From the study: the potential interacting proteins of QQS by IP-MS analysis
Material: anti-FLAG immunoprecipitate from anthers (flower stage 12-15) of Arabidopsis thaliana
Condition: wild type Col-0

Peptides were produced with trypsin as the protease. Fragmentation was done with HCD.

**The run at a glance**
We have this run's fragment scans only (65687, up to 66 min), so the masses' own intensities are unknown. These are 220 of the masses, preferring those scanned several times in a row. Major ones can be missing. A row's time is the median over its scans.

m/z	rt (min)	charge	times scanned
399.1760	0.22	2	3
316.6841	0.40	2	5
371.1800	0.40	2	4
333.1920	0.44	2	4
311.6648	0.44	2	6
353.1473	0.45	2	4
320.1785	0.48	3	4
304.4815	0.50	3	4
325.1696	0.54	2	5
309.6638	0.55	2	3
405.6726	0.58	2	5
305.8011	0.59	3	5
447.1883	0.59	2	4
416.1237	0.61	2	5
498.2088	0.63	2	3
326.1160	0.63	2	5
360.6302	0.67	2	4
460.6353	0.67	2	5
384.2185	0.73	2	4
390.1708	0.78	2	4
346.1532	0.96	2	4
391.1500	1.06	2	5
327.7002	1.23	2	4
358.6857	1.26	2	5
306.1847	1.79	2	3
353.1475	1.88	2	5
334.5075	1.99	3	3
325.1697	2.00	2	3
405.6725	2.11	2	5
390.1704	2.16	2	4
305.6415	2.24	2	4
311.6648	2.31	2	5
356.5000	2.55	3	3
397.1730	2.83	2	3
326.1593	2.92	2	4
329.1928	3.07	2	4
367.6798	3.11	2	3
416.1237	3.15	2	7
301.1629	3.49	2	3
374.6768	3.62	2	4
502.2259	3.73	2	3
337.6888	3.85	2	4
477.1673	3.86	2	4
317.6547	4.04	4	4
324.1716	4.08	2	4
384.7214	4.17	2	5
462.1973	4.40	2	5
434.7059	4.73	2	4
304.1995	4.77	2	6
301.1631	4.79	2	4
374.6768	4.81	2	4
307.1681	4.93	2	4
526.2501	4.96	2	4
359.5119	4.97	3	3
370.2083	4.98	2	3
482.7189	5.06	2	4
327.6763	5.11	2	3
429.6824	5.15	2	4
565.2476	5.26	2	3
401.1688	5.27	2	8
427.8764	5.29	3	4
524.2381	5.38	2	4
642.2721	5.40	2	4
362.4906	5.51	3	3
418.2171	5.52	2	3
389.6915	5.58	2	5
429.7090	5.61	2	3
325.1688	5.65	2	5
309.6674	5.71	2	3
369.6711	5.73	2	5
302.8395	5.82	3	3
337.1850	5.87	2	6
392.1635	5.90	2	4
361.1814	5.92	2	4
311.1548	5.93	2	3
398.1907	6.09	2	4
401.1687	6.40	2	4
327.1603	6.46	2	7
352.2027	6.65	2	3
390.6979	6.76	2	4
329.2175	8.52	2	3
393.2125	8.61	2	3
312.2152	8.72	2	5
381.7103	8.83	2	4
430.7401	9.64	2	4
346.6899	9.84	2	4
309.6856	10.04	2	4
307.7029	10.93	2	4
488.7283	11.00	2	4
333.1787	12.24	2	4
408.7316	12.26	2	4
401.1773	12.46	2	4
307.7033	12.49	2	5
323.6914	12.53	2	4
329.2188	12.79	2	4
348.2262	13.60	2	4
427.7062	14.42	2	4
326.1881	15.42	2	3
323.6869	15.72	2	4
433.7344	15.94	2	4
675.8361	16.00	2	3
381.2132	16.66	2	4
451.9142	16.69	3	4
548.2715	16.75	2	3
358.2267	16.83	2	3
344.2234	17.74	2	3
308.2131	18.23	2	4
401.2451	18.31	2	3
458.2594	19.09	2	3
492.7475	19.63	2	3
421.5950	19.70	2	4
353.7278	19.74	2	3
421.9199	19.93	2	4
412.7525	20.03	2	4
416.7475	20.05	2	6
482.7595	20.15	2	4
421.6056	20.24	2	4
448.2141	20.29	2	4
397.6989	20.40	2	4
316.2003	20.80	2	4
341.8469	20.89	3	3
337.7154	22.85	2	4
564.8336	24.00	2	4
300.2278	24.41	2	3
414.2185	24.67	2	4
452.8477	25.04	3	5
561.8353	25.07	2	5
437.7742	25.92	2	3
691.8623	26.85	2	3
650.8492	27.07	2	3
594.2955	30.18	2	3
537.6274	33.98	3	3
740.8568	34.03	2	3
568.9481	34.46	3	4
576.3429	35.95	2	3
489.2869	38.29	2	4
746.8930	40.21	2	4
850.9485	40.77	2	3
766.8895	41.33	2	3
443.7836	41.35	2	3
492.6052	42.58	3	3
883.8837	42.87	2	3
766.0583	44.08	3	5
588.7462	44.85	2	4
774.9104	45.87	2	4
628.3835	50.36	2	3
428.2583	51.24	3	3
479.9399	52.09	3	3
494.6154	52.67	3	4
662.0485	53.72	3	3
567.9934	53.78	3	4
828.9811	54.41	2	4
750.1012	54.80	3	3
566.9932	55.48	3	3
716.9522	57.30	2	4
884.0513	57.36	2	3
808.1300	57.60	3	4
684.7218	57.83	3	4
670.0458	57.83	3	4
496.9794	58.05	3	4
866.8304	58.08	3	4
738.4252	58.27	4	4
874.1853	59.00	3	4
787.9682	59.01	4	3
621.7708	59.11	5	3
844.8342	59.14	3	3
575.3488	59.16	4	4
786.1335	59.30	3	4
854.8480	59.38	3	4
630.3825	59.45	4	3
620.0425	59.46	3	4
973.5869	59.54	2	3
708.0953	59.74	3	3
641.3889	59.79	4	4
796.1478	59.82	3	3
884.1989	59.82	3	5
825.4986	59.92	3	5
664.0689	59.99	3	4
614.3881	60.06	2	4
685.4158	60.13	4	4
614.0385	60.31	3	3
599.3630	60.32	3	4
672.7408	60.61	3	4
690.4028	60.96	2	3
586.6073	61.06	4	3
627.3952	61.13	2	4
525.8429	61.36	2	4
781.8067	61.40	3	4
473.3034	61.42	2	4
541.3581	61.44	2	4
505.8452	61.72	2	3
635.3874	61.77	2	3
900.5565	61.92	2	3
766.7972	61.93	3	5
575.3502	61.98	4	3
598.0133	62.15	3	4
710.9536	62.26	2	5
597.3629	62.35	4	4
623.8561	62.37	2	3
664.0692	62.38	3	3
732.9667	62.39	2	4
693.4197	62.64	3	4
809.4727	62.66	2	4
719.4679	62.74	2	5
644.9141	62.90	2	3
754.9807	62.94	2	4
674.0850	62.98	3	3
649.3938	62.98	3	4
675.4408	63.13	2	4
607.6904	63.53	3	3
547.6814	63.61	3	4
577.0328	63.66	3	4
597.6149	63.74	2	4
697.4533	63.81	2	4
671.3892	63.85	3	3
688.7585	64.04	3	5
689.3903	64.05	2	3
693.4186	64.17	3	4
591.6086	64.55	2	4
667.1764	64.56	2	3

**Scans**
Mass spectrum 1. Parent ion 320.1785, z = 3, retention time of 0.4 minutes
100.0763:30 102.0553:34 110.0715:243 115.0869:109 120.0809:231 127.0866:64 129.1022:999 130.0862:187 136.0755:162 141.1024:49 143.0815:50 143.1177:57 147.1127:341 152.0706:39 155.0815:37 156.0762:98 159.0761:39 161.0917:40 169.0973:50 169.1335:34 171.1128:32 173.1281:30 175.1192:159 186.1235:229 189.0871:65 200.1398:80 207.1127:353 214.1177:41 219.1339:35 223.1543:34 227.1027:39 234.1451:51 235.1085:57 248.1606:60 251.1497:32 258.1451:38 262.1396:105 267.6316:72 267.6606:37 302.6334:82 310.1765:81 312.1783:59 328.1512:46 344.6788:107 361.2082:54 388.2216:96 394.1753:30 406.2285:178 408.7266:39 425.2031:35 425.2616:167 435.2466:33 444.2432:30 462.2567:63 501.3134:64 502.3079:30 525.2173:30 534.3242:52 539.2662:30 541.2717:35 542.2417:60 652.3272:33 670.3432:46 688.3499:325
Candidates, best first:
1. AAKPETVDK | 0.99
From: Acyl carrier protein 2, chloroplastic (ACP2, P25701) (or a close relative)
Fragment ions:
100.0763 30 none
102.0553 34 imm. E
110.0715 243 none
115.0869 109 a2
120.0809 231 none
127.0866 64 b3-H2O^2
129.1022 999 y1-H2O
130.0862 187 y1-NH3
136.0755 162 none
141.1024 49 none
143.0815 50 b2
143.1177 57 none
147.1127 341 y1
152.0706 39 none
155.0815 37 none
156.0762 98 none
159.0761 39 none
161.0917 40 none
169.0973 50 none
169.1335 34 none
171.1128 32 none
173.1281 30 none
175.1192 159 none
186.1235 229 none
189.0871 65 none
200.1398 80 none
207.1127 353 none
214.1177 41 none
219.1339 35 none
223.1543 34 none
227.1027 39 none
234.1451 51 none
235.1085 57 none
248.1606 60 none
251.1497 32 none
258.1451 38 none
262.1396 105 y2
267.6316 72 none
267.6606 37 none
302.6334 82 none
310.1765 81 none
312.1783 59 none
328.1512 46 int. PET
344.6788 107 y6^2
361.2082 54 y3
388.2216 96 none
394.1753 30 none
406.2285 178 none
408.7266 39 y7^2
425.2031 35 none
425.2616 167 none
435.2466 33 none
444.2432 30 y8^2
462.2567 63 y4
501.3134 64 none
502.3079 30 none
525.2173 30 none
534.3242 52 none
539.2662 30 none
541.2717 35 none
542.2417 60 int. PETVD
652.3272 33 none
670.3432 46 y6-H2O
688.3499 325 y6

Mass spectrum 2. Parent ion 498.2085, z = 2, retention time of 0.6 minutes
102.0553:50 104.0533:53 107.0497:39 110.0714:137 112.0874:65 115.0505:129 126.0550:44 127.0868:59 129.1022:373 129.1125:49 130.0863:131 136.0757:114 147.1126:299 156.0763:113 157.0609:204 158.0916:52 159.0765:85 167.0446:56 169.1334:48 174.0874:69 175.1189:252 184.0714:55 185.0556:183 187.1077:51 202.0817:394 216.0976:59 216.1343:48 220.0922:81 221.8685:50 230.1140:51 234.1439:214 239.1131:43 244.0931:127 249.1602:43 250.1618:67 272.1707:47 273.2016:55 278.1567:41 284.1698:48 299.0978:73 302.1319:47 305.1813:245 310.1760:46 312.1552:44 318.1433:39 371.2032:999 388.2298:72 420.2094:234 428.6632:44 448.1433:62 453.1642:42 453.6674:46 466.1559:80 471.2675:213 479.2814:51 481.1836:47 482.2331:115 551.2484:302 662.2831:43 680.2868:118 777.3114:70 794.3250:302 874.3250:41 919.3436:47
Candidates, best first:
1. SNNEMDASK | 0.99
From: Trifunctional UDP-glucose 4,6-dehydratase/UDP-4-keto-6-deoxy-D-glucose 3,5-epimerase/UDP-4-keto-L-rhamnose-reductase RHM1 (RHM1, Q9SYM5)
Fragment ions:
102.0553 50 imm. E
104.0533 53 imm. M
107.0497 39 none
110.0714 137 none
112.0874 65 none
115.0505 129 none
126.0550 44 none
127.0868 59 none
129.1022 373 y1-H2O
129.1125 49 none
130.0863 131 y1-NH3
136.0757 114 none
147.1126 299 y1
156.0763 113 none
157.0609 204 none
158.0916 52 none
159.0765 85 none
167.0446 56 none
169.1334 48 none
174.0874 69 a2
175.1189 252 none
184.0714 55 b2-H2O
185.0556 183 b2-NH3
187.1077 51 none
202.0817 394 b2
216.0976 59 none
216.1343 48 y2-H2O
220.0922 81 none
221.8685 50 none
230.1140 51 none
234.1439 214 y2
239.1131 43 none
244.0931 127 none
249.1602 43 none
250.1618 67 none
272.1707 47 none
273.2016 55 none
278.1567 41 none
284.1698 48 none
299.0978 73 b3-NH3
302.1319 47 none
305.1813 245 y3
310.1760 46 none
312.1552 44 none
318.1433 39 none
371.2032 999 none
388.2298 72 none
420.2094 234 y4
428.6632 44 none
448.1433 62 none
453.1642 42 none
453.6674 46 none
466.1559 80 none
471.2675 213 none
479.2814 51 none
481.1836 47 none
482.2331 115 none
551.2484 302 y5
662.2831 43 y6-H2O
680.2868 118 y6
777.3114 70 y7-NH3
794.3250 302 none
874.3250 41 none
919.3436 47 none

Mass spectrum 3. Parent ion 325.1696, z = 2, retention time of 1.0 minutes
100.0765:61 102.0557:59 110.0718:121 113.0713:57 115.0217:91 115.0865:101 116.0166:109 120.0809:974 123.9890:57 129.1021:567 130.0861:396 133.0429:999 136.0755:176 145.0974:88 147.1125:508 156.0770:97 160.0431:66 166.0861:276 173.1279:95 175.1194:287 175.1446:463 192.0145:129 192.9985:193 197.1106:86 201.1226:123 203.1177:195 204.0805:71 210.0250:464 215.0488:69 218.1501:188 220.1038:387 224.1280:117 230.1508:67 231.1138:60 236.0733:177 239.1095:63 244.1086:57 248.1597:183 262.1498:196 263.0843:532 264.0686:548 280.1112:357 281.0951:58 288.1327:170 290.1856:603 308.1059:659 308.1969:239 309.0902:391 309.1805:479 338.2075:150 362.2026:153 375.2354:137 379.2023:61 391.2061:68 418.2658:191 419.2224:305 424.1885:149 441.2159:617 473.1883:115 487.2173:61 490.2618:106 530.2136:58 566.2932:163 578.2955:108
Candidates, best first:
1. MVGGGTK | 0.90
From: Putative phospholipid-transporting ATPase 9 (ALA9, Q9SX33)
Fragment ions:
100.0765 61 none
102.0557 59 none
110.0718 121 none
113.0713 57 none
115.0217 91 none
115.0865 101 none
116.0166 109 none
120.0809 974 none
123.9890 57 none
129.1021 567 y1-H2O
130.0861 396 y1-NH3
133.0429 999 none
136.0755 176 none
145.0974 88 none
147.1125 508 y1
156.0770 97 none
160.0431 66 none
166.0861 276 none
173.1279 95 none
175.1194 287 none
175.1446 463 none
192.0145 129 none
192.9985 193 none
197.1106 86 none
201.1226 123 none
203.1177 195 a2
204.0805 71 none
210.0250 464 none
215.0488 69 none
218.1501 188 none
220.1038 387 none
224.1280 117 none
230.1508 67 y2-H2O
231.1138 60 b2
236.0733 177 none
239.1095 63 none
244.1086 57 none
248.1597 183 y2
262.1498 196 none
263.0843 532 none
264.0686 548 none
280.1112 357 none
281.0951 58 none
288.1327 170 b3
290.1856 603 none
308.1059 659 none
308.1969 239 none
309.0902 391 none
309.1805 479 none
338.2075 150 none
362.2026 153 y4
375.2354 137 none
379.2023 61 none
391.2061 68 none
418.2658 191 none
419.2224 305 y5
424.1885 149 none
441.2159 617 none
473.1883 115 none
487.2173 61 none
490.2618 106 none
530.2136 58 none
566.2932 163 none
578.2955 108 none

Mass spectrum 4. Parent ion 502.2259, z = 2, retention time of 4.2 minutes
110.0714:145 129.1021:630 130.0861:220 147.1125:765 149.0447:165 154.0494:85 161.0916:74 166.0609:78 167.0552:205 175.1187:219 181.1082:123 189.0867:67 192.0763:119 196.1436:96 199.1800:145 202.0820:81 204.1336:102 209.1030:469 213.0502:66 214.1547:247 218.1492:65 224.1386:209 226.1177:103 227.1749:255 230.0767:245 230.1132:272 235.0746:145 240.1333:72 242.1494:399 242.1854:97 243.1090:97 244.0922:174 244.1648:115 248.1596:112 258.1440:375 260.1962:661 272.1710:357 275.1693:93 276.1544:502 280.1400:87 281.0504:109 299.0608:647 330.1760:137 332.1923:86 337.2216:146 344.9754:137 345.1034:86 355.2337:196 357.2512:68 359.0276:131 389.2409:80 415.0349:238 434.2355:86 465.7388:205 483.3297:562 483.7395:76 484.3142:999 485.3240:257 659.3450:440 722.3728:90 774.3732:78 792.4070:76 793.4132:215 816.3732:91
Candidates, best first:
1. NDDPQTASR | 0.50
From: 3-oxoacyl-[acyl-carrier-protein] synthase I, chloroplastic (KAS1, P52410), if the peptide is right
Fragment ions:
110.0714 145 none
129.1021 630 none
130.0861 220 none
147.1125 765 none
149.0447 165 none
154.0494 85 none
161.0916 74 none
166.0609 78 none
167.0552 205 none
175.1187 219 y1
181.1082 123 none
189.0867 67 none
192.0763 119 none
196.1436 96 none
199.1800 145 none
202.0820 81 a2
204.1336 102 none
209.1030 469 none
213.0502 66 b2-NH3
214.1547 247 none
218.1492 65 none
224.1386 209 none
226.1177 103 none
227.1749 255 none
230.0767 245 b2
230.1132 272 none
235.0746 145 none
240.1333 72 none
242.1494 399 none
242.1854 97 none
243.1090 97 none
244.0922 174 none
244.1648 115 none
248.1596 112 none
258.1440 375 none
260.1962 661 none
272.1710 357 none
275.1693 93 none
276.1544 502 none
280.1400 87 none
281.0504 109 none
299.0608 647 none
330.1760 137 y6^2
332.1923 86 none
337.2216 146 none
344.9754 137 none
345.1034 86 b3
355.2337 196 none
357.2512 68 none
359.0276 131 none
389.2409 80 none
415.0349 238 none
434.2355 86 y4
465.7388 205 none
483.3297 562 none
483.7395 76 none
484.3142 999 none
485.3240 257 none
659.3450 440 y6
722.3728 90 none
774.3732 78 y7
792.4070 76 none
793.4132 215 none
816.3732 91 none

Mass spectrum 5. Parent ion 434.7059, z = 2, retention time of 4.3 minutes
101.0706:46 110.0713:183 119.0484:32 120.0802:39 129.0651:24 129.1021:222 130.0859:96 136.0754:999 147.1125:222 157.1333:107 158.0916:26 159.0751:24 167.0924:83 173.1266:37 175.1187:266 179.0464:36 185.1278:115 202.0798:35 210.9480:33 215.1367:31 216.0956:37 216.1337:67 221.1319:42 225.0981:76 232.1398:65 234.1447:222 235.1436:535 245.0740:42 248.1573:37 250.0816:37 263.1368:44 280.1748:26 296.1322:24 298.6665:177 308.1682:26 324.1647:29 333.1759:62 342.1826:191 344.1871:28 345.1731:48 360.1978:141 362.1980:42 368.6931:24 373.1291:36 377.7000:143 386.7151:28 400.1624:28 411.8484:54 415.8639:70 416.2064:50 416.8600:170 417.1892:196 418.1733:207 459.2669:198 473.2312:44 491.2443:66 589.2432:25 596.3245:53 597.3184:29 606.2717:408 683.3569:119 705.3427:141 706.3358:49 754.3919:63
Candidates, best first:
1. YVDEQSK | 0.99
From: Small ribosomal subunit protein uS9z (RPS16A, Q9SK22) (or a close relative)
Fragment ions:
101.0706 46 imm. Q
110.0713 183 none
119.0484 32 none
120.0802 39 none
129.0651 24 none
129.1021 222 y1-H2O
130.0859 96 y1-NH3
136.0754 999 imm. Y
147.1125 222 y1
157.1333 107 none
158.0916 26 none
159.0751 24 none
167.0924 83 none
173.1266 37 none
175.1187 266 none
179.0464 36 none
185.1278 115 none
202.0798 35 none
210.9480 33 none
215.1367 31 none
216.0956 37 int. QS
216.1337 67 y2-H2O
221.1319 42 none
225.0981 76 none
232.1398 65 none
234.1447 222 y2
235.1436 535 a2
245.0740 42 int. DE
248.1573 37 none
250.0816 37 none
263.1368 44 b2
280.1748 26 none
296.1322 24 none
298.6665 177 none
308.1682 26 none
324.1647 29 none
333.1759 62 none
342.1826 191 none
344.1871 28 none
345.1731 48 y3-NH3
360.1978 141 none
362.1980 42 none
368.6931 24 none
373.1291 36 none
377.7000 143 none
386.7151 28 none
400.1624 28 none
411.8484 54 none
415.8639 70 none
416.2064 50 none
416.8600 170 none
417.1892 196 none
418.1733 207 none
459.2669 198 none
473.2312 44 y4-H2O
491.2443 66 y4
589.2432 25 y5-NH3
596.3245 53 none
597.3184 29 none
606.2717 408 y5
683.3569 119 none
705.3427 141 y6
706.3358 49 none
754.3919 63 none

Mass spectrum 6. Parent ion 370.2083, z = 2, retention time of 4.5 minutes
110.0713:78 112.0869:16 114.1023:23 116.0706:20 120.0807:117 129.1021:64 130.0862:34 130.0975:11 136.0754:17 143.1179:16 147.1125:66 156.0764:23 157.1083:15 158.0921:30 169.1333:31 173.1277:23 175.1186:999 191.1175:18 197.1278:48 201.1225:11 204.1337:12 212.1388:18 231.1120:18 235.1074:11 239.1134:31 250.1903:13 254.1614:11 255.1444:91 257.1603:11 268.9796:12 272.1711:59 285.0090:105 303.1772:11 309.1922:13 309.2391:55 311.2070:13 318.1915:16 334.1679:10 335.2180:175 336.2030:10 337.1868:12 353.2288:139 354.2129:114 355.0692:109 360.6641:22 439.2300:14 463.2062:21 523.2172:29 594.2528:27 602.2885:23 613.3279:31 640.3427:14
Candidates, best first:
1. VALDHGK | 0.90
From: Pyruvate kinase (At3g52990, Q94KE3)
Fragment ions:
110.0713 78 imm. H
112.0869 16 none
114.1023 23 none
116.0706 20 none
120.0807 117 none
129.1021 64 y1-H2O
130.0862 34 y1-NH3
130.0975 11 none
136.0754 17 none
143.1179 16 a2
147.1125 66 y1
156.0764 23 none
157.1083 15 none
158.0921 30 none
169.1333 31 none
173.1277 23 none
175.1186 999 none
191.1175 18 none
197.1278 48 none
201.1225 11 none
204.1337 12 y2
212.1388 18 none
231.1120 18 none
235.1074 11 none
239.1134 31 none
250.1903 13 none
254.1614 11 none
255.1444 91 none
257.1603 11 none
268.9796 12 none
272.1711 59 none
285.0090 105 none
303.1772 11 none
309.1922 13 none
309.2391 55 none
311.2070 13 none
318.1915 16 none
334.1679 10 none
335.2180 175 none
336.2030 10 none
337.1868 12 none
353.2288 139 none
354.2129 114 none
355.0692 109 none
360.6641 22 none
439.2300 14 none
463.2062 21 none
523.2172 29 none
594.2528 27 none
602.2885 23 none
613.3279 31 none
640.3427 14 y6

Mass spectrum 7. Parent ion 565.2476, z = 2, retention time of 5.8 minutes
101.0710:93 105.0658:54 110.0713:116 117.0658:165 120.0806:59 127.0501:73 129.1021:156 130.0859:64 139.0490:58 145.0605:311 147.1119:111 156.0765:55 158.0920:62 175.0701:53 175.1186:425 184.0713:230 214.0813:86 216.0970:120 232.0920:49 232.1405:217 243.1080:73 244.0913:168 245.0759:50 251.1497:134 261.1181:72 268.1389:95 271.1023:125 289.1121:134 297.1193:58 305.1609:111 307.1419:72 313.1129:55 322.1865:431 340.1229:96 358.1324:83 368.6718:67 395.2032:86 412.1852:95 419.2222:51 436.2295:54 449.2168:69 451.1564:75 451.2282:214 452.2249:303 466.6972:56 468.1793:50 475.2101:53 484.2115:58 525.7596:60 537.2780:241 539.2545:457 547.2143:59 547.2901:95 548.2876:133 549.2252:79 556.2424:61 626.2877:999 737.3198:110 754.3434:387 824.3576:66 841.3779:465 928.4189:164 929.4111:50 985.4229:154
Candidates, best first:
1. GSGSSQSSGYGR | 0.99
From: Hornerin (HRNR, Q86YZ3, Homo sapiens), a common contaminant
Fragment ions:
101.0710 93 imm. Q
105.0658 54 none
110.0713 116 none
117.0658 165 a2
120.0806 59 none
127.0501 73 b2-H2O
129.1021 156 none
130.0859 64 none
139.0490 58 none
145.0605 311 b2
147.1119 111 none
156.0765 55 none
158.0920 62 y1-NH3
175.0701 53 int. SS
175.1186 425 y1
184.0713 230 b3-H2O
214.0813 86 int. SGS-H2O
216.0970 120 int. SQ
232.0920 49 int. SGS
232.1405 217 y2
243.1080 73 none
244.0913 168 none
245.0759 50 none
251.1497 134 none
261.1181 72 a4
268.1389 95 none
271.1023 125 b4-H2O
289.1121 134 b4
297.1193 58 none
305.1609 111 none
307.1419 72 none
313.1129 55 none
322.1865 431 none
340.1229 96 none
358.1324 83 b5-H2O
368.6718 67 y7-H2O^2
395.2032 86 y3
412.1852 95 y8-H2O^2
419.2222 51 none
436.2295 54 none
449.2168 69 none
451.1564 75 none
451.2282 214 none
452.2249 303 y4
466.6972 56 none
468.1793 50 none
475.2101 53 none
484.2115 58 y10-H2O^2
525.7596 60 none
537.2780 241 none
539.2545 457 y5
547.2143 59 none
547.2901 95 none
548.2876 133 none
549.2252 79 none
556.2424 61 prec-H2O^2
626.2877 999 y6
737.3198 110 y7-NH3
754.3434 387 y7
824.3576 66 y8-NH3
841.3779 465 y8
928.4189 164 y9
929.4111 50 none
985.4229 154 y10

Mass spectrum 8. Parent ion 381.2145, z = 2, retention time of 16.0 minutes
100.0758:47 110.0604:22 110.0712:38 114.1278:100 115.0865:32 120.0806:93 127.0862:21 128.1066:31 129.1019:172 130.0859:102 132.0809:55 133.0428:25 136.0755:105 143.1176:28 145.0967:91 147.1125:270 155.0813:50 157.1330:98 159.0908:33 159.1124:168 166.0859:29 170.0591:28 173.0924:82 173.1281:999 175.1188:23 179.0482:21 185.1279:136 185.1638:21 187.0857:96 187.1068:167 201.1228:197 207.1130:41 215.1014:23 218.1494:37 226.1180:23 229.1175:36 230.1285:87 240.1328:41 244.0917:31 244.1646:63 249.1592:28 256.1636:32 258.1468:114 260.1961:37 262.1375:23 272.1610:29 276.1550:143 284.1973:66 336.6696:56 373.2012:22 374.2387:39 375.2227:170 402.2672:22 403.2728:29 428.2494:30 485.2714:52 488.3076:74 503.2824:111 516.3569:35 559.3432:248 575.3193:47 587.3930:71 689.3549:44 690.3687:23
Candidates, best first:
1. AAMELVK | 0.55
From: Large ribosomal subunit protein eL13x (RPL13D, Q9FF90) (or a close relative), if the peptide is right
Fragment ions:
100.0758 47 none
110.0604 22 none
110.0712 38 none
114.1278 100 none
115.0865 32 a2
120.0806 93 none
127.0862 21 none
128.1066 31 none
129.1019 172 y1-H2O
130.0859 102 y1-NH3
132.0809 55 none
133.0428 25 none
136.0755 105 none
143.1176 28 none
145.0967 91 none
147.1125 270 y1
155.0813 50 none
157.1330 98 none
159.0908 33 none
159.1124 168 none
166.0859 29 none
170.0591 28 none
173.0924 82 none
173.1281 999 none
175.1188 23 none
179.0482 21 none
185.1279 136 none
185.1638 21 none
187.0857 96 none
187.1068 167 none
201.1228 197 none
207.1130 41 none
215.1014 23 none
218.1494 37 none
226.1180 23 none
229.1175 36 none
230.1285 87 none
240.1328 41 none
244.0917 31 none
244.1646 63 none
249.1592 28 none
256.1636 32 none
258.1468 114 none
260.1961 37 none
262.1375 23 none
272.1610 29 none
276.1550 143 none
284.1973 66 none
336.6696 56 none
373.2012 22 none
374.2387 39 none
375.2227 170 none
402.2672 22 none
403.2728 29 none
428.2494 30 none
485.2714 52 none
488.3076 74 y4
503.2824 111 none
516.3569 35 none
559.3432 248 none
575.3193 47 none
587.3930 71 none
689.3549 44 none
690.3687 23 none

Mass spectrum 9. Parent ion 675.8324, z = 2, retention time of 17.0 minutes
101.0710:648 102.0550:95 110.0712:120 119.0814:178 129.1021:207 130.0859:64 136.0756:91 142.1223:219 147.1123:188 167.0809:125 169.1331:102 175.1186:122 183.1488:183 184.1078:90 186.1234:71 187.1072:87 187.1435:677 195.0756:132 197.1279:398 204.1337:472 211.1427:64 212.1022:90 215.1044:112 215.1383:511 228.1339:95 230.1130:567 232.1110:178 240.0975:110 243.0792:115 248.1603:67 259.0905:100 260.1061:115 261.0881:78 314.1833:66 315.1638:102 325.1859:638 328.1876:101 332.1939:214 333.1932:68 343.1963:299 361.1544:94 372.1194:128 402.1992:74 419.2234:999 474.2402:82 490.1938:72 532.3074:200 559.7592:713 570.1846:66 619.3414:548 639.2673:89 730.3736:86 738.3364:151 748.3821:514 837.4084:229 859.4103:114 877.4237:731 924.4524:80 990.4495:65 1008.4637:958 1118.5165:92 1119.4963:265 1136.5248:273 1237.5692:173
Candidates, best first:
1. ITQMEESISQGK | 0.99
From: hypothetical protein (At1g27090, A0A178W3A8)
Fragment ions:
101.0710 648 imm. Q
102.0550 95 imm. E
110.0712 120 none
119.0814 178 none
129.1021 207 y1-H2O
130.0859 64 y1-NH3
136.0756 91 none
142.1223 219 none
147.1123 188 y1
167.0809 125 none
169.1331 102 none
175.1186 122 none
183.1488 183 none
184.1078 90 none
186.1234 71 y2-H2O
187.1072 87 y2-NH3
187.1435 677 a2
195.0756 132 none
197.1279 398 b2-H2O
204.1337 472 y2
211.1427 64 none
212.1022 90 int. TQ-H2O
215.1044 112 none
215.1383 511 b2
228.1339 95 none
230.1130 567 int. TQ
232.1110 178 int. QM-CO
240.0975 110 none
243.0792 115 int. ME-H2O
248.1603 67 none
259.0905 100 int. EE
260.1061 115 int. QM
261.0881 78 int. ME
314.1833 66 y3-H2O
315.1638 102 y3-NH3
325.1859 638 b3-H2O
328.1876 101 none
332.1939 214 y3
333.1932 68 none
343.1963 299 b3
361.1544 94 int. TQM
372.1194 128 none
402.1992 74 y4-NH3
419.2234 999 y4
474.2402 82 b4
490.1938 72 int. TQME
532.3074 200 y5
559.7592 713 y10-H2O^2
570.1846 66 none
619.3414 548 y6
639.2673 89 none
730.3736 86 y7-H2O
738.3364 151 none
748.3821 514 y7
837.4084 229 none
859.4103 114 y8-H2O
877.4237 731 y8
924.4524 80 none
990.4495 65 y9-H2O
1008.4637 958 y9
1118.5165 92 y10-H2O
1119.4963 265 y10-NH3
1136.5248 273 y10
1237.5692 173 y11

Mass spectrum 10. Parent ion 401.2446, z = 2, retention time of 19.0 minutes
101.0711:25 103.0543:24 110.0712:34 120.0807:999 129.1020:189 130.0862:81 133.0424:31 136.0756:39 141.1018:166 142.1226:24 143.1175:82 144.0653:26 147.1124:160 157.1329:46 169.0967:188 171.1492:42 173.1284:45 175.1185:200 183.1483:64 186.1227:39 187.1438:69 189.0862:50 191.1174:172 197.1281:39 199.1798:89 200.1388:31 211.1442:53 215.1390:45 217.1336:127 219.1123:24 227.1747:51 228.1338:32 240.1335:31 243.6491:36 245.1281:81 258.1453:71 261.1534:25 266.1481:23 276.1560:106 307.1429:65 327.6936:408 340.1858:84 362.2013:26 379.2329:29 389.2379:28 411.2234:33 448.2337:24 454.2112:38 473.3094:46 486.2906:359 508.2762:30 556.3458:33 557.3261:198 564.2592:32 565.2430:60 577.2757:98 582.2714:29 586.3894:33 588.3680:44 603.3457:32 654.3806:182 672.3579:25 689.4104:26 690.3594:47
Candidates, best first:
1. KAELVNK | 0.40
From: Heterodimeric geranylgeranyl pyrophosphate synthase large subunit 1, chloroplastic (GGPPS1, P34802), if the peptide is right
Fragment ions:
101.0711 25 none
103.0543 24 none
110.0712 34 none
120.0807 999 none
129.1020 189 y1-H2O
130.0862 81 y1-NH3
133.0424 31 none
136.0756 39 none
141.1018 166 none
142.1226 24 none
143.1175 82 none
144.0653 26 none
147.1124 160 y1
157.1329 46 none
169.0967 188 none
171.1492 42 none
173.1284 45 none
175.1185 200 none
183.1483 64 none
186.1227 39 none
187.1438 69 none
189.0862 50 none
191.1174 172 none
197.1281 39 none
199.1798 89 none
200.1388 31 b2
211.1442 53 none
215.1390 45 none
217.1336 127 none
219.1123 24 none
227.1747 51 none
228.1338 32 none
240.1335 31 none
243.6491 36 none
245.1281 81 none
258.1453 71 none
261.1534 25 y2
266.1481 23 none
276.1560 106 none
307.1429 65 none
327.6936 408 none
340.1858 84 none
362.2013 26 none
379.2329 29 none
389.2379 28 none
411.2234 33 none
448.2337 24 none
454.2112 38 none
473.3094 46 y4
486.2906 359 none
508.2762 30 none
556.3458 33 none
557.3261 198 none
564.2592 32 none
565.2430 60 none
577.2757 98 none
582.2714 29 none
586.3894 33 none
588.3680 44 none
603.3457 32 none
654.3806 182 none
672.3579 25 none
689.4104 26 none
690.3594 47 none

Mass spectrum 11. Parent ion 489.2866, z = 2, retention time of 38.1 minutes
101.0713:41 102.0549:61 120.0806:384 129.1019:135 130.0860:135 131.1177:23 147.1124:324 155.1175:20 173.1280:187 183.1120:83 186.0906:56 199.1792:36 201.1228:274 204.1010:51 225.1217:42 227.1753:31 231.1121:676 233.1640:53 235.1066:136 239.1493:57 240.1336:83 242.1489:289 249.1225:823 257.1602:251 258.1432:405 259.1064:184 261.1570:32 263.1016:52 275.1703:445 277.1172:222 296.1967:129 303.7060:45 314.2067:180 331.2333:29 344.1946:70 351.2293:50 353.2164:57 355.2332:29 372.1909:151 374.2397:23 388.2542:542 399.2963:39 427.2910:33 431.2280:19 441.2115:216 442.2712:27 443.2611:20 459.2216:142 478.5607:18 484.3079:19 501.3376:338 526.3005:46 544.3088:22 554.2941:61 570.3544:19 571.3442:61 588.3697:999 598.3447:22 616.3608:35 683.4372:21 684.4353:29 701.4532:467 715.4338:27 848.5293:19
Candidates, best first:
1. EFLSIIQK | 0.99
From: Phosphoserine aminotransferase 1, chloroplastic (PSAT1, Q96255) (or a close relative)
Fragment ions:
101.0713 41 imm. Q
102.0549 61 a1
120.0806 384 imm. F
129.1019 135 y1-H2O
130.0860 135 y1-NH3
131.1177 23 none
147.1124 324 y1
155.1175 20 none
173.1280 187 int. LS-CO
183.1120 83 int. LS-H2O
186.0906 56 none
199.1792 36 int. II-CO
201.1228 274 int. LS
204.1010 51 none
225.1217 42 none
227.1753 31 int. II
231.1121 676 none
233.1640 53 int. FL-CO
235.1066 136 none
239.1493 57 none
240.1336 83 none
242.1489 289 int. IQ
249.1225 823 a2
257.1602 251 y2-H2O
258.1432 405 y2-NH3
259.1064 184 b2-H2O
261.1570 32 int. FL
263.1016 52 none
275.1703 445 y2
277.1172 222 b2
296.1967 129 int. LSI-H2O
303.7060 45 none
314.2067 180 int. LSI
331.2333 29 none
344.1946 70 none
351.2293 50 y6^2
353.2164 57 none
355.2332 29 int. IIQ
372.1909 151 b3-H2O
374.2397 23 none
388.2542 542 y3
399.2963 39 none
427.2910 33 int. LSII
431.2280 19 none
441.2115 216 none
442.2712 27 none
443.2611 20 none
459.2216 142 b4-H2O
478.5607 18 none
484.3079 19 y4-NH3
501.3376 338 y4
526.3005 46 none
544.3088 22 none
554.2941 61 none
570.3544 19 y5-H2O
571.3442 61 y5-NH3
588.3697 999 y5
598.3447 22 none
616.3608 35 none
683.4372 21 y6-H2O
684.4353 29 none
701.4532 467 y6
715.4338 27 none
848.5293 19 y7

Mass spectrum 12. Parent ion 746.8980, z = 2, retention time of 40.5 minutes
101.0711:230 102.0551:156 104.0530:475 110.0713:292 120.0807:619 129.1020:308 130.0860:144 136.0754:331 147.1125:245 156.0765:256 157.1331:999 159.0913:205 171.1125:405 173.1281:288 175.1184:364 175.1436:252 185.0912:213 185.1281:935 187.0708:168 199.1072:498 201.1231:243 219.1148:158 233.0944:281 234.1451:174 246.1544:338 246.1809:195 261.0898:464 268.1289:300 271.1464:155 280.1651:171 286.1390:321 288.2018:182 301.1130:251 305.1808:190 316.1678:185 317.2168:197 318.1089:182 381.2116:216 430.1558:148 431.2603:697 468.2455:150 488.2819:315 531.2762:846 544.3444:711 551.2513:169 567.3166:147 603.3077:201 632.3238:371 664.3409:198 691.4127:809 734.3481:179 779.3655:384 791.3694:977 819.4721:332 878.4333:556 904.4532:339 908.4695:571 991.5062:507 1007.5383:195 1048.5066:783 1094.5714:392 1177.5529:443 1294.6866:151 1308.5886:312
Candidates, best first:
1. TPSLSVYLTPEASK | 0.99
From: DNA-directed RNA polymerase II subunit RPB1 (NRPB1, P18616)
Fragment ions:
101.0711 230 none
102.0551 156 imm. E
104.0530 475 none
110.0713 292 none
120.0807 619 none
129.1020 308 y1-H2O
130.0860 144 y1-NH3
136.0754 331 imm. Y
147.1125 245 y1
156.0765 256 none
157.1331 999 none
159.0913 205 none
171.1125 405 a2
173.1281 288 none
175.1184 364 none
175.1436 252 none
185.0912 213 none
185.1281 935 none
187.0708 168 none
199.1072 498 b2
201.1231 243 none
219.1148 158 none
233.0944 281 none
234.1451 174 y2
246.1544 338 none
246.1809 195 none
261.0898 464 none
268.1289 300 b3-H2O
271.1464 155 none
280.1651 171 none
286.1390 321 b3
288.2018 182 none
301.1130 251 none
305.1808 190 y3
316.1678 185 none
317.2168 197 none
318.1089 182 none
381.2116 216 b4-H2O
430.1558 148 none
431.2603 697 none
468.2455 150 b5-H2O
488.2819 315 none
531.2762 846 y5
544.3444 711 none
551.2513 169 none
567.3166 147 b6-H2O
603.3077 201 none
632.3238 371 y6
664.3409 198 none
691.4127 809 none
734.3481 179 none
779.3655 384 none
791.3694 977 none
819.4721 332 none
878.4333 556 none
904.4532 339 none
908.4695 571 y8
991.5062 507 none
1007.5383 195 y9
1048.5066 783 none
1094.5714 392 y10
1177.5529 443 none
1294.6866 151 y12
1308.5886 312 none

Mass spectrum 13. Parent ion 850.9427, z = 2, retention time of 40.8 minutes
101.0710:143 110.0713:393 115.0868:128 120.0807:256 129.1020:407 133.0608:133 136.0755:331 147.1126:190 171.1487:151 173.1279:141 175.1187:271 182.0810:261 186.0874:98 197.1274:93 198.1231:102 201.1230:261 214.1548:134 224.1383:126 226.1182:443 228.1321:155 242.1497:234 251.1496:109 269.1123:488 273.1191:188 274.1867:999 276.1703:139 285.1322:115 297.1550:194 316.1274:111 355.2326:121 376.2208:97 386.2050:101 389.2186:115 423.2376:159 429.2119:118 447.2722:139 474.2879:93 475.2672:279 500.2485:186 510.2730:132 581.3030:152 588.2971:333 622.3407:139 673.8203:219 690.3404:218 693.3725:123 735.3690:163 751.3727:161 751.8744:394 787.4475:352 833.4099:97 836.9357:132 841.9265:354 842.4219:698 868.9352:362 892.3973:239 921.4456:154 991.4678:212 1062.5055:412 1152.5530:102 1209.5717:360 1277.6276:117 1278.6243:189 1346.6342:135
Candidates, best first:
1. QLLHFAVSDVSDDVR | 0.90
From: 26S proteasome non-ATPase regulatory subunit 1 homolog A (RPN2A, O48844) (or a close relative)
Fragment ions:
101.0710 143 a1
110.0713 393 imm. H
115.0868 128 none
120.0807 256 imm. F
129.1020 407 none
133.0608 133 none
136.0755 331 none
147.1126 190 none
171.1487 151 none
173.1279 141 none
175.1187 271 y1
182.0810 261 none
186.0874 98 none
197.1274 93 none
198.1231 102 none
201.1230 261 none
214.1548 134 a2
224.1383 126 b2-H2O
226.1182 443 none
228.1321 155 none
242.1497 234 b2
251.1496 109 int. LH
269.1123 488 none
273.1191 188 none
274.1867 999 y2
276.1703 139 none
285.1322 115 int. HF
297.1550 194 none
316.1274 111 none
355.2326 121 b3
376.2208 97 none
386.2050 101 none
389.2186 115 none
423.2376 159 none
429.2119 118 none
447.2722 139 none
474.2879 93 none
475.2672 279 b4-NH3
500.2485 186 none
510.2730 132 none
581.3030 152 none
588.2971 333 none
622.3407 139 none
673.8203 219 y12^2
690.3404 218 y6
693.3725 123 b6-NH3
735.3690 163 none
751.3727 161 none
751.8744 394 none
787.4475 352 none
833.4099 97 none
836.9357 132 none
841.9265 354 prec-H2O^2
842.4219 698 prec-NH3^2
868.9352 362 none
892.3973 239 y8
921.4456 154 none
991.4678 212 y9
1062.5055 412 y10
1152.5530 102 none
1209.5717 360 y11
1277.6276 117 none
1278.6243 189 none
1346.6342 135 y12

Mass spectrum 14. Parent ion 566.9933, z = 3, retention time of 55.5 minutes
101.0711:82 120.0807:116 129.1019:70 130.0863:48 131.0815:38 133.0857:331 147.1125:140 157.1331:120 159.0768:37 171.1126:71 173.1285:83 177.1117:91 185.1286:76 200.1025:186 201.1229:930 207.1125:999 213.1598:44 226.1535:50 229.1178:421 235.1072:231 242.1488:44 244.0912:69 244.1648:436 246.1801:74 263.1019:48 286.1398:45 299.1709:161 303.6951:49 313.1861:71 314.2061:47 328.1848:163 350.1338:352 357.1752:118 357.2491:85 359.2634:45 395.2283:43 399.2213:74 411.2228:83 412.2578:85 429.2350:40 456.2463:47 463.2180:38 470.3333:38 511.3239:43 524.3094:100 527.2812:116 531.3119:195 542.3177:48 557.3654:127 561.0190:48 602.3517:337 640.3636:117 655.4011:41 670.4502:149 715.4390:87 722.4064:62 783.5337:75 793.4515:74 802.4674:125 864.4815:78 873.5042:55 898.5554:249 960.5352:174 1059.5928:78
Candidates, best first:
1. DIVAQIVSASIAGDIVK | 0.99
From: Large ribosomal subunit protein uL18y (RPL5B, P49227) (or a close relative)
Fragment ions:
101.0711 82 imm. Q
120.0807 116 none
129.1019 70 y1-H2O
130.0863 48 y1-NH3
131.0815 38 none
133.0857 331 none
147.1125 140 y1
157.1331 120 none
159.0768 37 none
171.1126 71 none
173.1285 83 none
177.1117 91 none
185.1286 76 none
200.1025 186 none
201.1229 930 a2
207.1125 999 none
213.1598 44 none
226.1535 50 none
229.1178 421 b2
235.1072 231 none
242.1488 44 int. IAG
244.0912 69 int. AGD
244.1648 436 none
246.1801 74 y2
263.1019 48 none
286.1398 45 int. GDI
299.1709 161 int. VAQ
303.6951 49 none
313.1861 71 int. AQI
314.2061 47 none
328.1848 163 b3
350.1338 352 none
357.1752 118 int. IAGD
357.2491 85 none
359.2634 45 y3
395.2283 43 none
399.2213 74 b4
411.2228 83 none
412.2578 85 int. IVAQ
429.2350 40 none
456.2463 47 none
463.2180 38 none
470.3333 38 none
511.3239 43 none
524.3094 100 none
527.2812 116 b5
531.3119 195 y5
542.3177 48 none
557.3654 127 none
561.0190 48 none
602.3517 337 y6
640.3636 117 b6
655.4011 41 none
670.4502 149 none
715.4390 87 y7
722.4064 62 b7-NH3
783.5337 75 none
793.4515 74 none
802.4674 125 y8
864.4815 78 none
873.5042 55 y9
898.5554 249 none
960.5352 174 y10
1059.5928 78 y11
Probable co-eluting peptide: SFDLLSLLPK (2+, m/z 566.83): 235.1072 b2, 244.1648 y2, 350.1338 b3, 357.2491 y3, 463.2180 b4, 470.3333 y4, 557.3654 y5, 670.4502 y6, 783.5337 y7, 898.5554 y8

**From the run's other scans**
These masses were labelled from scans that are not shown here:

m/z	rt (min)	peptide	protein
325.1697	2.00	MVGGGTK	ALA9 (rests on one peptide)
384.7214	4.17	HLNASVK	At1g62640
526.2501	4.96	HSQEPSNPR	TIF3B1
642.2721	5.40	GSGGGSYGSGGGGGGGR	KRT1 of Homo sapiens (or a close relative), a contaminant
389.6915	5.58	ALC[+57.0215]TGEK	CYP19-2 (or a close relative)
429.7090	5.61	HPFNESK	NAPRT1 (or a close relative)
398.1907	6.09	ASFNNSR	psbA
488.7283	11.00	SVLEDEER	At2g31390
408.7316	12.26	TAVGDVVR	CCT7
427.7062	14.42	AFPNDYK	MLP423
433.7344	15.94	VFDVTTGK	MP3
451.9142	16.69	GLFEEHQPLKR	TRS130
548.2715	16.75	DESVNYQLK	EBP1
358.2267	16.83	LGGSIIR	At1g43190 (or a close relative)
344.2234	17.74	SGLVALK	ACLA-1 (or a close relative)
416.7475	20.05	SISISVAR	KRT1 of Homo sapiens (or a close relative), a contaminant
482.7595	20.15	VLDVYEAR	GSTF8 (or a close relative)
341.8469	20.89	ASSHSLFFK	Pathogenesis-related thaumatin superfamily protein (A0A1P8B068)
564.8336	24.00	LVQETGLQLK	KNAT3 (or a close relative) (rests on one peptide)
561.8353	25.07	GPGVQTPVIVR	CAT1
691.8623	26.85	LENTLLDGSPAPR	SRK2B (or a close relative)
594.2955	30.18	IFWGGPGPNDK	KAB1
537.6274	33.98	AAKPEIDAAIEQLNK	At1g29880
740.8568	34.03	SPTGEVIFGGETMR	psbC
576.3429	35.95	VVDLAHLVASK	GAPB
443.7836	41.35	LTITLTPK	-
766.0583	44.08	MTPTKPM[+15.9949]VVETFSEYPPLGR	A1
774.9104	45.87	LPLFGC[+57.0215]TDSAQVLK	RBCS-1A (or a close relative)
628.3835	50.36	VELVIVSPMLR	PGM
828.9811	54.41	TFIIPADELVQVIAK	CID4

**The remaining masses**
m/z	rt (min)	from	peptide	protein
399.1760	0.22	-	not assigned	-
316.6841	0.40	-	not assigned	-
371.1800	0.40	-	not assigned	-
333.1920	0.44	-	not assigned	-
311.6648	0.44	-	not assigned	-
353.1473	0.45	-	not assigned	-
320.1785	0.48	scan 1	AAKPETVDK	ACP2 (or a close relative)
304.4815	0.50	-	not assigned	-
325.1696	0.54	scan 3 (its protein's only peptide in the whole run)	MVGGGTK	ALA9 (rests on one peptide)
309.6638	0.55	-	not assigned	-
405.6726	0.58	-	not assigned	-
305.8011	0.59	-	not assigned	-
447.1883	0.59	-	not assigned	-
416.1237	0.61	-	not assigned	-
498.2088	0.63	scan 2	SNNEMDASK	RHM1
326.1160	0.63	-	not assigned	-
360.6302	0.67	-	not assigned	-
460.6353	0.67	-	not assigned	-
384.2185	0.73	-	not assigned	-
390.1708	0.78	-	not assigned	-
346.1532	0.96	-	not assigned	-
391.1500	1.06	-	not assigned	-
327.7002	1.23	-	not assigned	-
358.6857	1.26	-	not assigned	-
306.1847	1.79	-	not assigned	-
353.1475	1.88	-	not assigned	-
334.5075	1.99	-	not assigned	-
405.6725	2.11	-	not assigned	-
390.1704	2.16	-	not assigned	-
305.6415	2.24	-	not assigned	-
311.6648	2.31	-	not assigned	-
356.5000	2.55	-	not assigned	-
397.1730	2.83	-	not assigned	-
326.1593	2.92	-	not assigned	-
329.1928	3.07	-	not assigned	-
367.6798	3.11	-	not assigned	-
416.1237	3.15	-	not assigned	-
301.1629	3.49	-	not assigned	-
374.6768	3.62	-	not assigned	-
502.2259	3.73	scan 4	NDDPQTASR (only a guess)	KAS1, if the peptide is right
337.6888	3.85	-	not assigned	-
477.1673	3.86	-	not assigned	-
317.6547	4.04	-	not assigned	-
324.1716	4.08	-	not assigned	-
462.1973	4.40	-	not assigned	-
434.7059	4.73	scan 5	YVDEQSK	RPS16A (or a close relative)
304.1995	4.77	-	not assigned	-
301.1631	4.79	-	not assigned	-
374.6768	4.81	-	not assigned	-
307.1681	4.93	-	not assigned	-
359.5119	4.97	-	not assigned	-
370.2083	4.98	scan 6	VALDHGK	Pyruvate kinase (Q94KE3)
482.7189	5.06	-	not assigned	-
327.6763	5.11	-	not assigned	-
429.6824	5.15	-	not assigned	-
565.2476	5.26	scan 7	GSGSSQSSGYGR	HRNR of Homo sapiens, a contaminant
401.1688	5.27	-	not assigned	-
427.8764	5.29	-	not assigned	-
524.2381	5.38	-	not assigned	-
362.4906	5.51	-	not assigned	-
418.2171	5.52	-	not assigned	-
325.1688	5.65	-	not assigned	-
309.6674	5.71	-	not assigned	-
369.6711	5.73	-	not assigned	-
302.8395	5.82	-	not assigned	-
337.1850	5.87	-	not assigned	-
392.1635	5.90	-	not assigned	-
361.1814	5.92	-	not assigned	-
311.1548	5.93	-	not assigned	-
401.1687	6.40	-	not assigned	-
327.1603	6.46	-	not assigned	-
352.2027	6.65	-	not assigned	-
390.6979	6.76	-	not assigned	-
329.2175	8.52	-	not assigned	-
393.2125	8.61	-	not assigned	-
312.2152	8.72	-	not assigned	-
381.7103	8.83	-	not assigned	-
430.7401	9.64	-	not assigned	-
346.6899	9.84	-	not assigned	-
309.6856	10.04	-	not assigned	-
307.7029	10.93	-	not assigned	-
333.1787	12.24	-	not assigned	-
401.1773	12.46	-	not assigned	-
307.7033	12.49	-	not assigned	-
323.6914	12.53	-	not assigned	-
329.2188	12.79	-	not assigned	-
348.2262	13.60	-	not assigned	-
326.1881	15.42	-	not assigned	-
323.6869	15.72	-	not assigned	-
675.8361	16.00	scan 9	ITQMEESISQGK	hypothetical protein (A0A178W3A8)
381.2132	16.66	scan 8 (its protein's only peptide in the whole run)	AAMELVK (uncertain)	RPL13D (or a close relative), if the peptide is right (rests on one peptide)
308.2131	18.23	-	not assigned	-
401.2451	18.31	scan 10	KAELVNK (only a guess)	GGPPS1, if the peptide is right
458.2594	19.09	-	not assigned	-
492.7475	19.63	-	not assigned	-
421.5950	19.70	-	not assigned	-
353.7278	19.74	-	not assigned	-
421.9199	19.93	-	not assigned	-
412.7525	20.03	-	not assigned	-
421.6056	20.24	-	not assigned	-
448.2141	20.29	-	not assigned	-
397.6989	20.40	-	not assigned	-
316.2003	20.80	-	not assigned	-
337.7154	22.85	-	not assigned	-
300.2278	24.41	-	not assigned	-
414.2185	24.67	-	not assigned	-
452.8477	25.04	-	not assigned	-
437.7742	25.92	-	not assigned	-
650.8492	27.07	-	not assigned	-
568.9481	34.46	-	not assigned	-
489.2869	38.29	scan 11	EFLSIIQK	PSAT1 (or a close relative)
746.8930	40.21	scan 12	TPSLSVYLTPEASK	NRPB1
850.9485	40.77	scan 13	QLLHFAVSDVSDDVR	RPN2A (or a close relative)
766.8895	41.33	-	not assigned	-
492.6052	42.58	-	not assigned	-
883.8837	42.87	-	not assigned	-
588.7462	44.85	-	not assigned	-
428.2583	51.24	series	likely a PEG-type polymer or detergent, in a series with steps of C2H4O	-
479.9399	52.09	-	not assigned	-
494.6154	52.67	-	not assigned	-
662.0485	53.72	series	likely a PEG-type polymer or detergent, in a series with steps of C2H4O	-
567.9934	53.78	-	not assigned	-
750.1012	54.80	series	likely a PEG-type polymer or detergent, in a series with steps of C2H4O	-
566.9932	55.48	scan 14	DIVAQIVSASIAGDIVK	RPL5B (or a close relative)
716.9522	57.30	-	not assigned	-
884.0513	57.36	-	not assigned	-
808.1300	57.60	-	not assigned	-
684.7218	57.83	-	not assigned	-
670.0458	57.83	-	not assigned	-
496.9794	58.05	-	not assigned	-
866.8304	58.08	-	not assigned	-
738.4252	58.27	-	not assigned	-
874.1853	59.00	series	likely a PEG-type polymer or detergent, in a series with steps of C2H4O	-
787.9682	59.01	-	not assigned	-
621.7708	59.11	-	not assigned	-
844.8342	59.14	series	likely a PEG-type polymer or detergent, in a series with steps of C2H4O	-
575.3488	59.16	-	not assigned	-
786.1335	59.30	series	likely a PEG-type polymer or detergent, in a series with steps of C2H4O	-
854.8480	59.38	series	likely a PEG-type polymer or detergent, in a series with steps of C2H4O	-
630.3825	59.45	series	likely a PEG-type polymer or detergent, in a series with steps of C2H4O	-
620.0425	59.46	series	likely a PEG-type polymer or detergent, in a series with steps of C2H4O	-
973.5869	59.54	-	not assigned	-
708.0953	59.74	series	likely a PEG-type polymer or detergent, in a series with steps of C2H4O	-
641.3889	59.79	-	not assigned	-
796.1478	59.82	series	likely a PEG-type polymer or detergent, in a series with steps of C2H4O	-
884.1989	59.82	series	likely a PEG-type polymer or detergent, in a series with steps of C2H4O	-
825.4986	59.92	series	likely a PEG-type polymer or detergent, in a series with steps of C2H4O	-
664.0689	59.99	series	likely a PEG-type polymer or detergent, in a series with steps of C2H4O	-
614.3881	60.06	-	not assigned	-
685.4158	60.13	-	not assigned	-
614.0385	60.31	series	likely a PEG-type polymer or detergent, in a series with steps of C2H4O	-
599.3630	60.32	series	likely a PEG-type polymer or detergent, in a series with steps of C2H4O	-
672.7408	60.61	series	likely a PEG-type polymer or detergent, in a series with steps of C2H4O	-
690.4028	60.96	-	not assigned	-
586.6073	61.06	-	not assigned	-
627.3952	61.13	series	likely a PEG-type polymer or detergent, in a series with steps of C2H4O	-
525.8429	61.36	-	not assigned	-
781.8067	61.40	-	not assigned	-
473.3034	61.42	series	likely a PEG-type polymer or detergent, in a series with steps of C2H4O	-
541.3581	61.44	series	likely a PEG-type polymer or detergent, in a series with steps of C2H4O	-
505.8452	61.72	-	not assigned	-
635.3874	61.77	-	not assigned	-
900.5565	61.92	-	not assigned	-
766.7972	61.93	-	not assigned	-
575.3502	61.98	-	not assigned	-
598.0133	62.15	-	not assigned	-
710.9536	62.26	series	likely a PEG-type polymer or detergent, in a series with steps of C2H4O	-
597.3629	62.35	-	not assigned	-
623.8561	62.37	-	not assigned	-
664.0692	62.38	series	likely a PEG-type polymer or detergent, in a series with steps of C2H4O	-
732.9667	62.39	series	likely a PEG-type polymer or detergent, in a series with steps of C2H4O	-
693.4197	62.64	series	likely a PEG-type polymer or detergent, in a series with steps of C2H4O	-
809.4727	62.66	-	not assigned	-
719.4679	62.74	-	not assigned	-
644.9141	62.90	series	likely a PEG-type polymer or detergent, in a series with steps of C2H4O	-
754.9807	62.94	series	likely a PEG-type polymer or detergent, in a series with steps of C2H4O	-
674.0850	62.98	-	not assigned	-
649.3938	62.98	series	likely a PEG-type polymer or detergent, in a series with steps of C2H4O	-
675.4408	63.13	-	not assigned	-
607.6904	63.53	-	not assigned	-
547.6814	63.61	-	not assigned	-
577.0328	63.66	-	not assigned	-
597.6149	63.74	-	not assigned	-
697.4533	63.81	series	likely a PEG-type polymer or detergent, in a series with steps of C2H4O	-
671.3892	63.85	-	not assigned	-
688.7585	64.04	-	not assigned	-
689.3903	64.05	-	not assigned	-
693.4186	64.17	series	likely a PEG-type polymer or detergent, in a series with steps of C2H4O	-
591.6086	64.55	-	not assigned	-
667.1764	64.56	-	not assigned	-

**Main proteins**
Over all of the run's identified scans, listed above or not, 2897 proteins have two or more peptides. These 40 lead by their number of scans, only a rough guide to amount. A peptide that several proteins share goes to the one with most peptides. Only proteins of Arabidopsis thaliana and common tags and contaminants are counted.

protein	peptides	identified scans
Ribulose bisphosphate carboxylase large chain (rbcL, O03042)	72	143
Keratin, type II cytoskeletal 1 (KRT1, P04264, Homo sapiens), a common contaminant	63	134
Keratin, type I cytoskeletal 9 (KRT9, P35527, Homo sapiens), a common contaminant	53	133
Elongation factor 1-alpha 1 (A1, P0DH99)	54	124
S-adenosylmethionine synthase 3 (METK3, Q9SJL8)	47	111
Probable 2,3-bisphosphoglycerate-independent phosphoglycerate mutase 2 (PGM2, Q9M9K1)	58	109
Ribulose bisphosphate carboxylase/oxygenase activase, chloroplastic (RCA, P10896)	51	109
Nitrilase 1 (NIT1, P32961)	45	103
5-methyltetrahydropteroyltriglutamate--homocysteine methyltransferase 1 (MS1, O50008)	48	99
Tubulin beta-9 chain (TUBB9, P29517)	54	98
Lipoxygenase 2, chloroplastic (LOX2, P38418)	61	95
Glyceraldehyde-3-phosphate dehydrogenase GAPC1, cytosolic (GAPC1, P25858)	46	95
Clathrin heavy chain 1 (CHC1, Q0WNJ6)	69	90
Elongation factor 2 (LOS1, Q9ASR1)	51	89
Keratin, type I cytoskeletal 10 (KRT10, P13645, Homo sapiens), a common contaminant	45	84
Heat shock 70 kDa protein 1 (HSP70-1, P22953)	39	84
Tubulin alpha-2 chain (TUBA2, B9DGT7)	48	80
Heat shock protein 90-3 (HSP90-3, P51818)	41	77
Keratin, type II cytoskeletal 2 epidermal (KRT2, P35908, Homo sapiens), a common contaminant	44	76
Catalase-3 (CAT3, Q42547)	44	75
Trypsin (P00761, Sus scrofa), a common contaminant	16	75
Trifunctional UDP-glucose 4,6-dehydratase/UDP-4-keto-6-deoxy-D-glucose 3,5-epimerase/UDP-4-keto-L-rhamnose-reductase RHM1 (RHM1, Q9SYM5)	45	73
Adenosine kinase 1 (ADK1, Q9SF85)	39	72
Phosphoserine aminotransferase 1, chloroplastic (PSAT1, Q96255)	36	69
Acetyl-CoA carboxylase 1 (ACC1, Q38970)	55	66
Glycine dehydrogenase (decarboxylating) 1, mitochondrial (GLDP1, Q94B78)	50	65
UDP-glucose:glycoprotein glucosyltransferase (UGGT, Q0WL80)	54	64
Coatomer subunit alpha-2 (At2g21390, Q9SJT9)	46	63
Hornerin (HRNR, Q86YZ3, Homo sapiens), a common contaminant	30	59
Serine/arginine-rich splicing factor RS41 (RS41, P92966)	22	58
Sucrose synthase 1 (SUS1, P49040)	45	56
Chaperone protein ClpC1, chloroplastic (CLPC1, Q9FI56)	41	56
Chlorophyll a-b binding protein CP26, chloroplastic (LHCB5, Q9XF89)	29	56
Actin-7 (ACT7, P53492)	29	56
Coatomer subunit gamma (At4g34450, Q0WW26)	39	55
Glyceraldehyde-3-phosphate dehydrogenase GAPA1, chloroplastic (GAPA1, P25856)	29	53
Myrosinase 2 (TGG2, Q9C5C2)	35	52
Tripeptidyl-peptidase 2 (TPP2, F4JVN6)	35	52
hypothetical protein (AT9943_LOCUS19623, A0A7G2FBV7)	33	52
Albumin (ALB, P02768, Homo sapiens), a common contaminant	35	51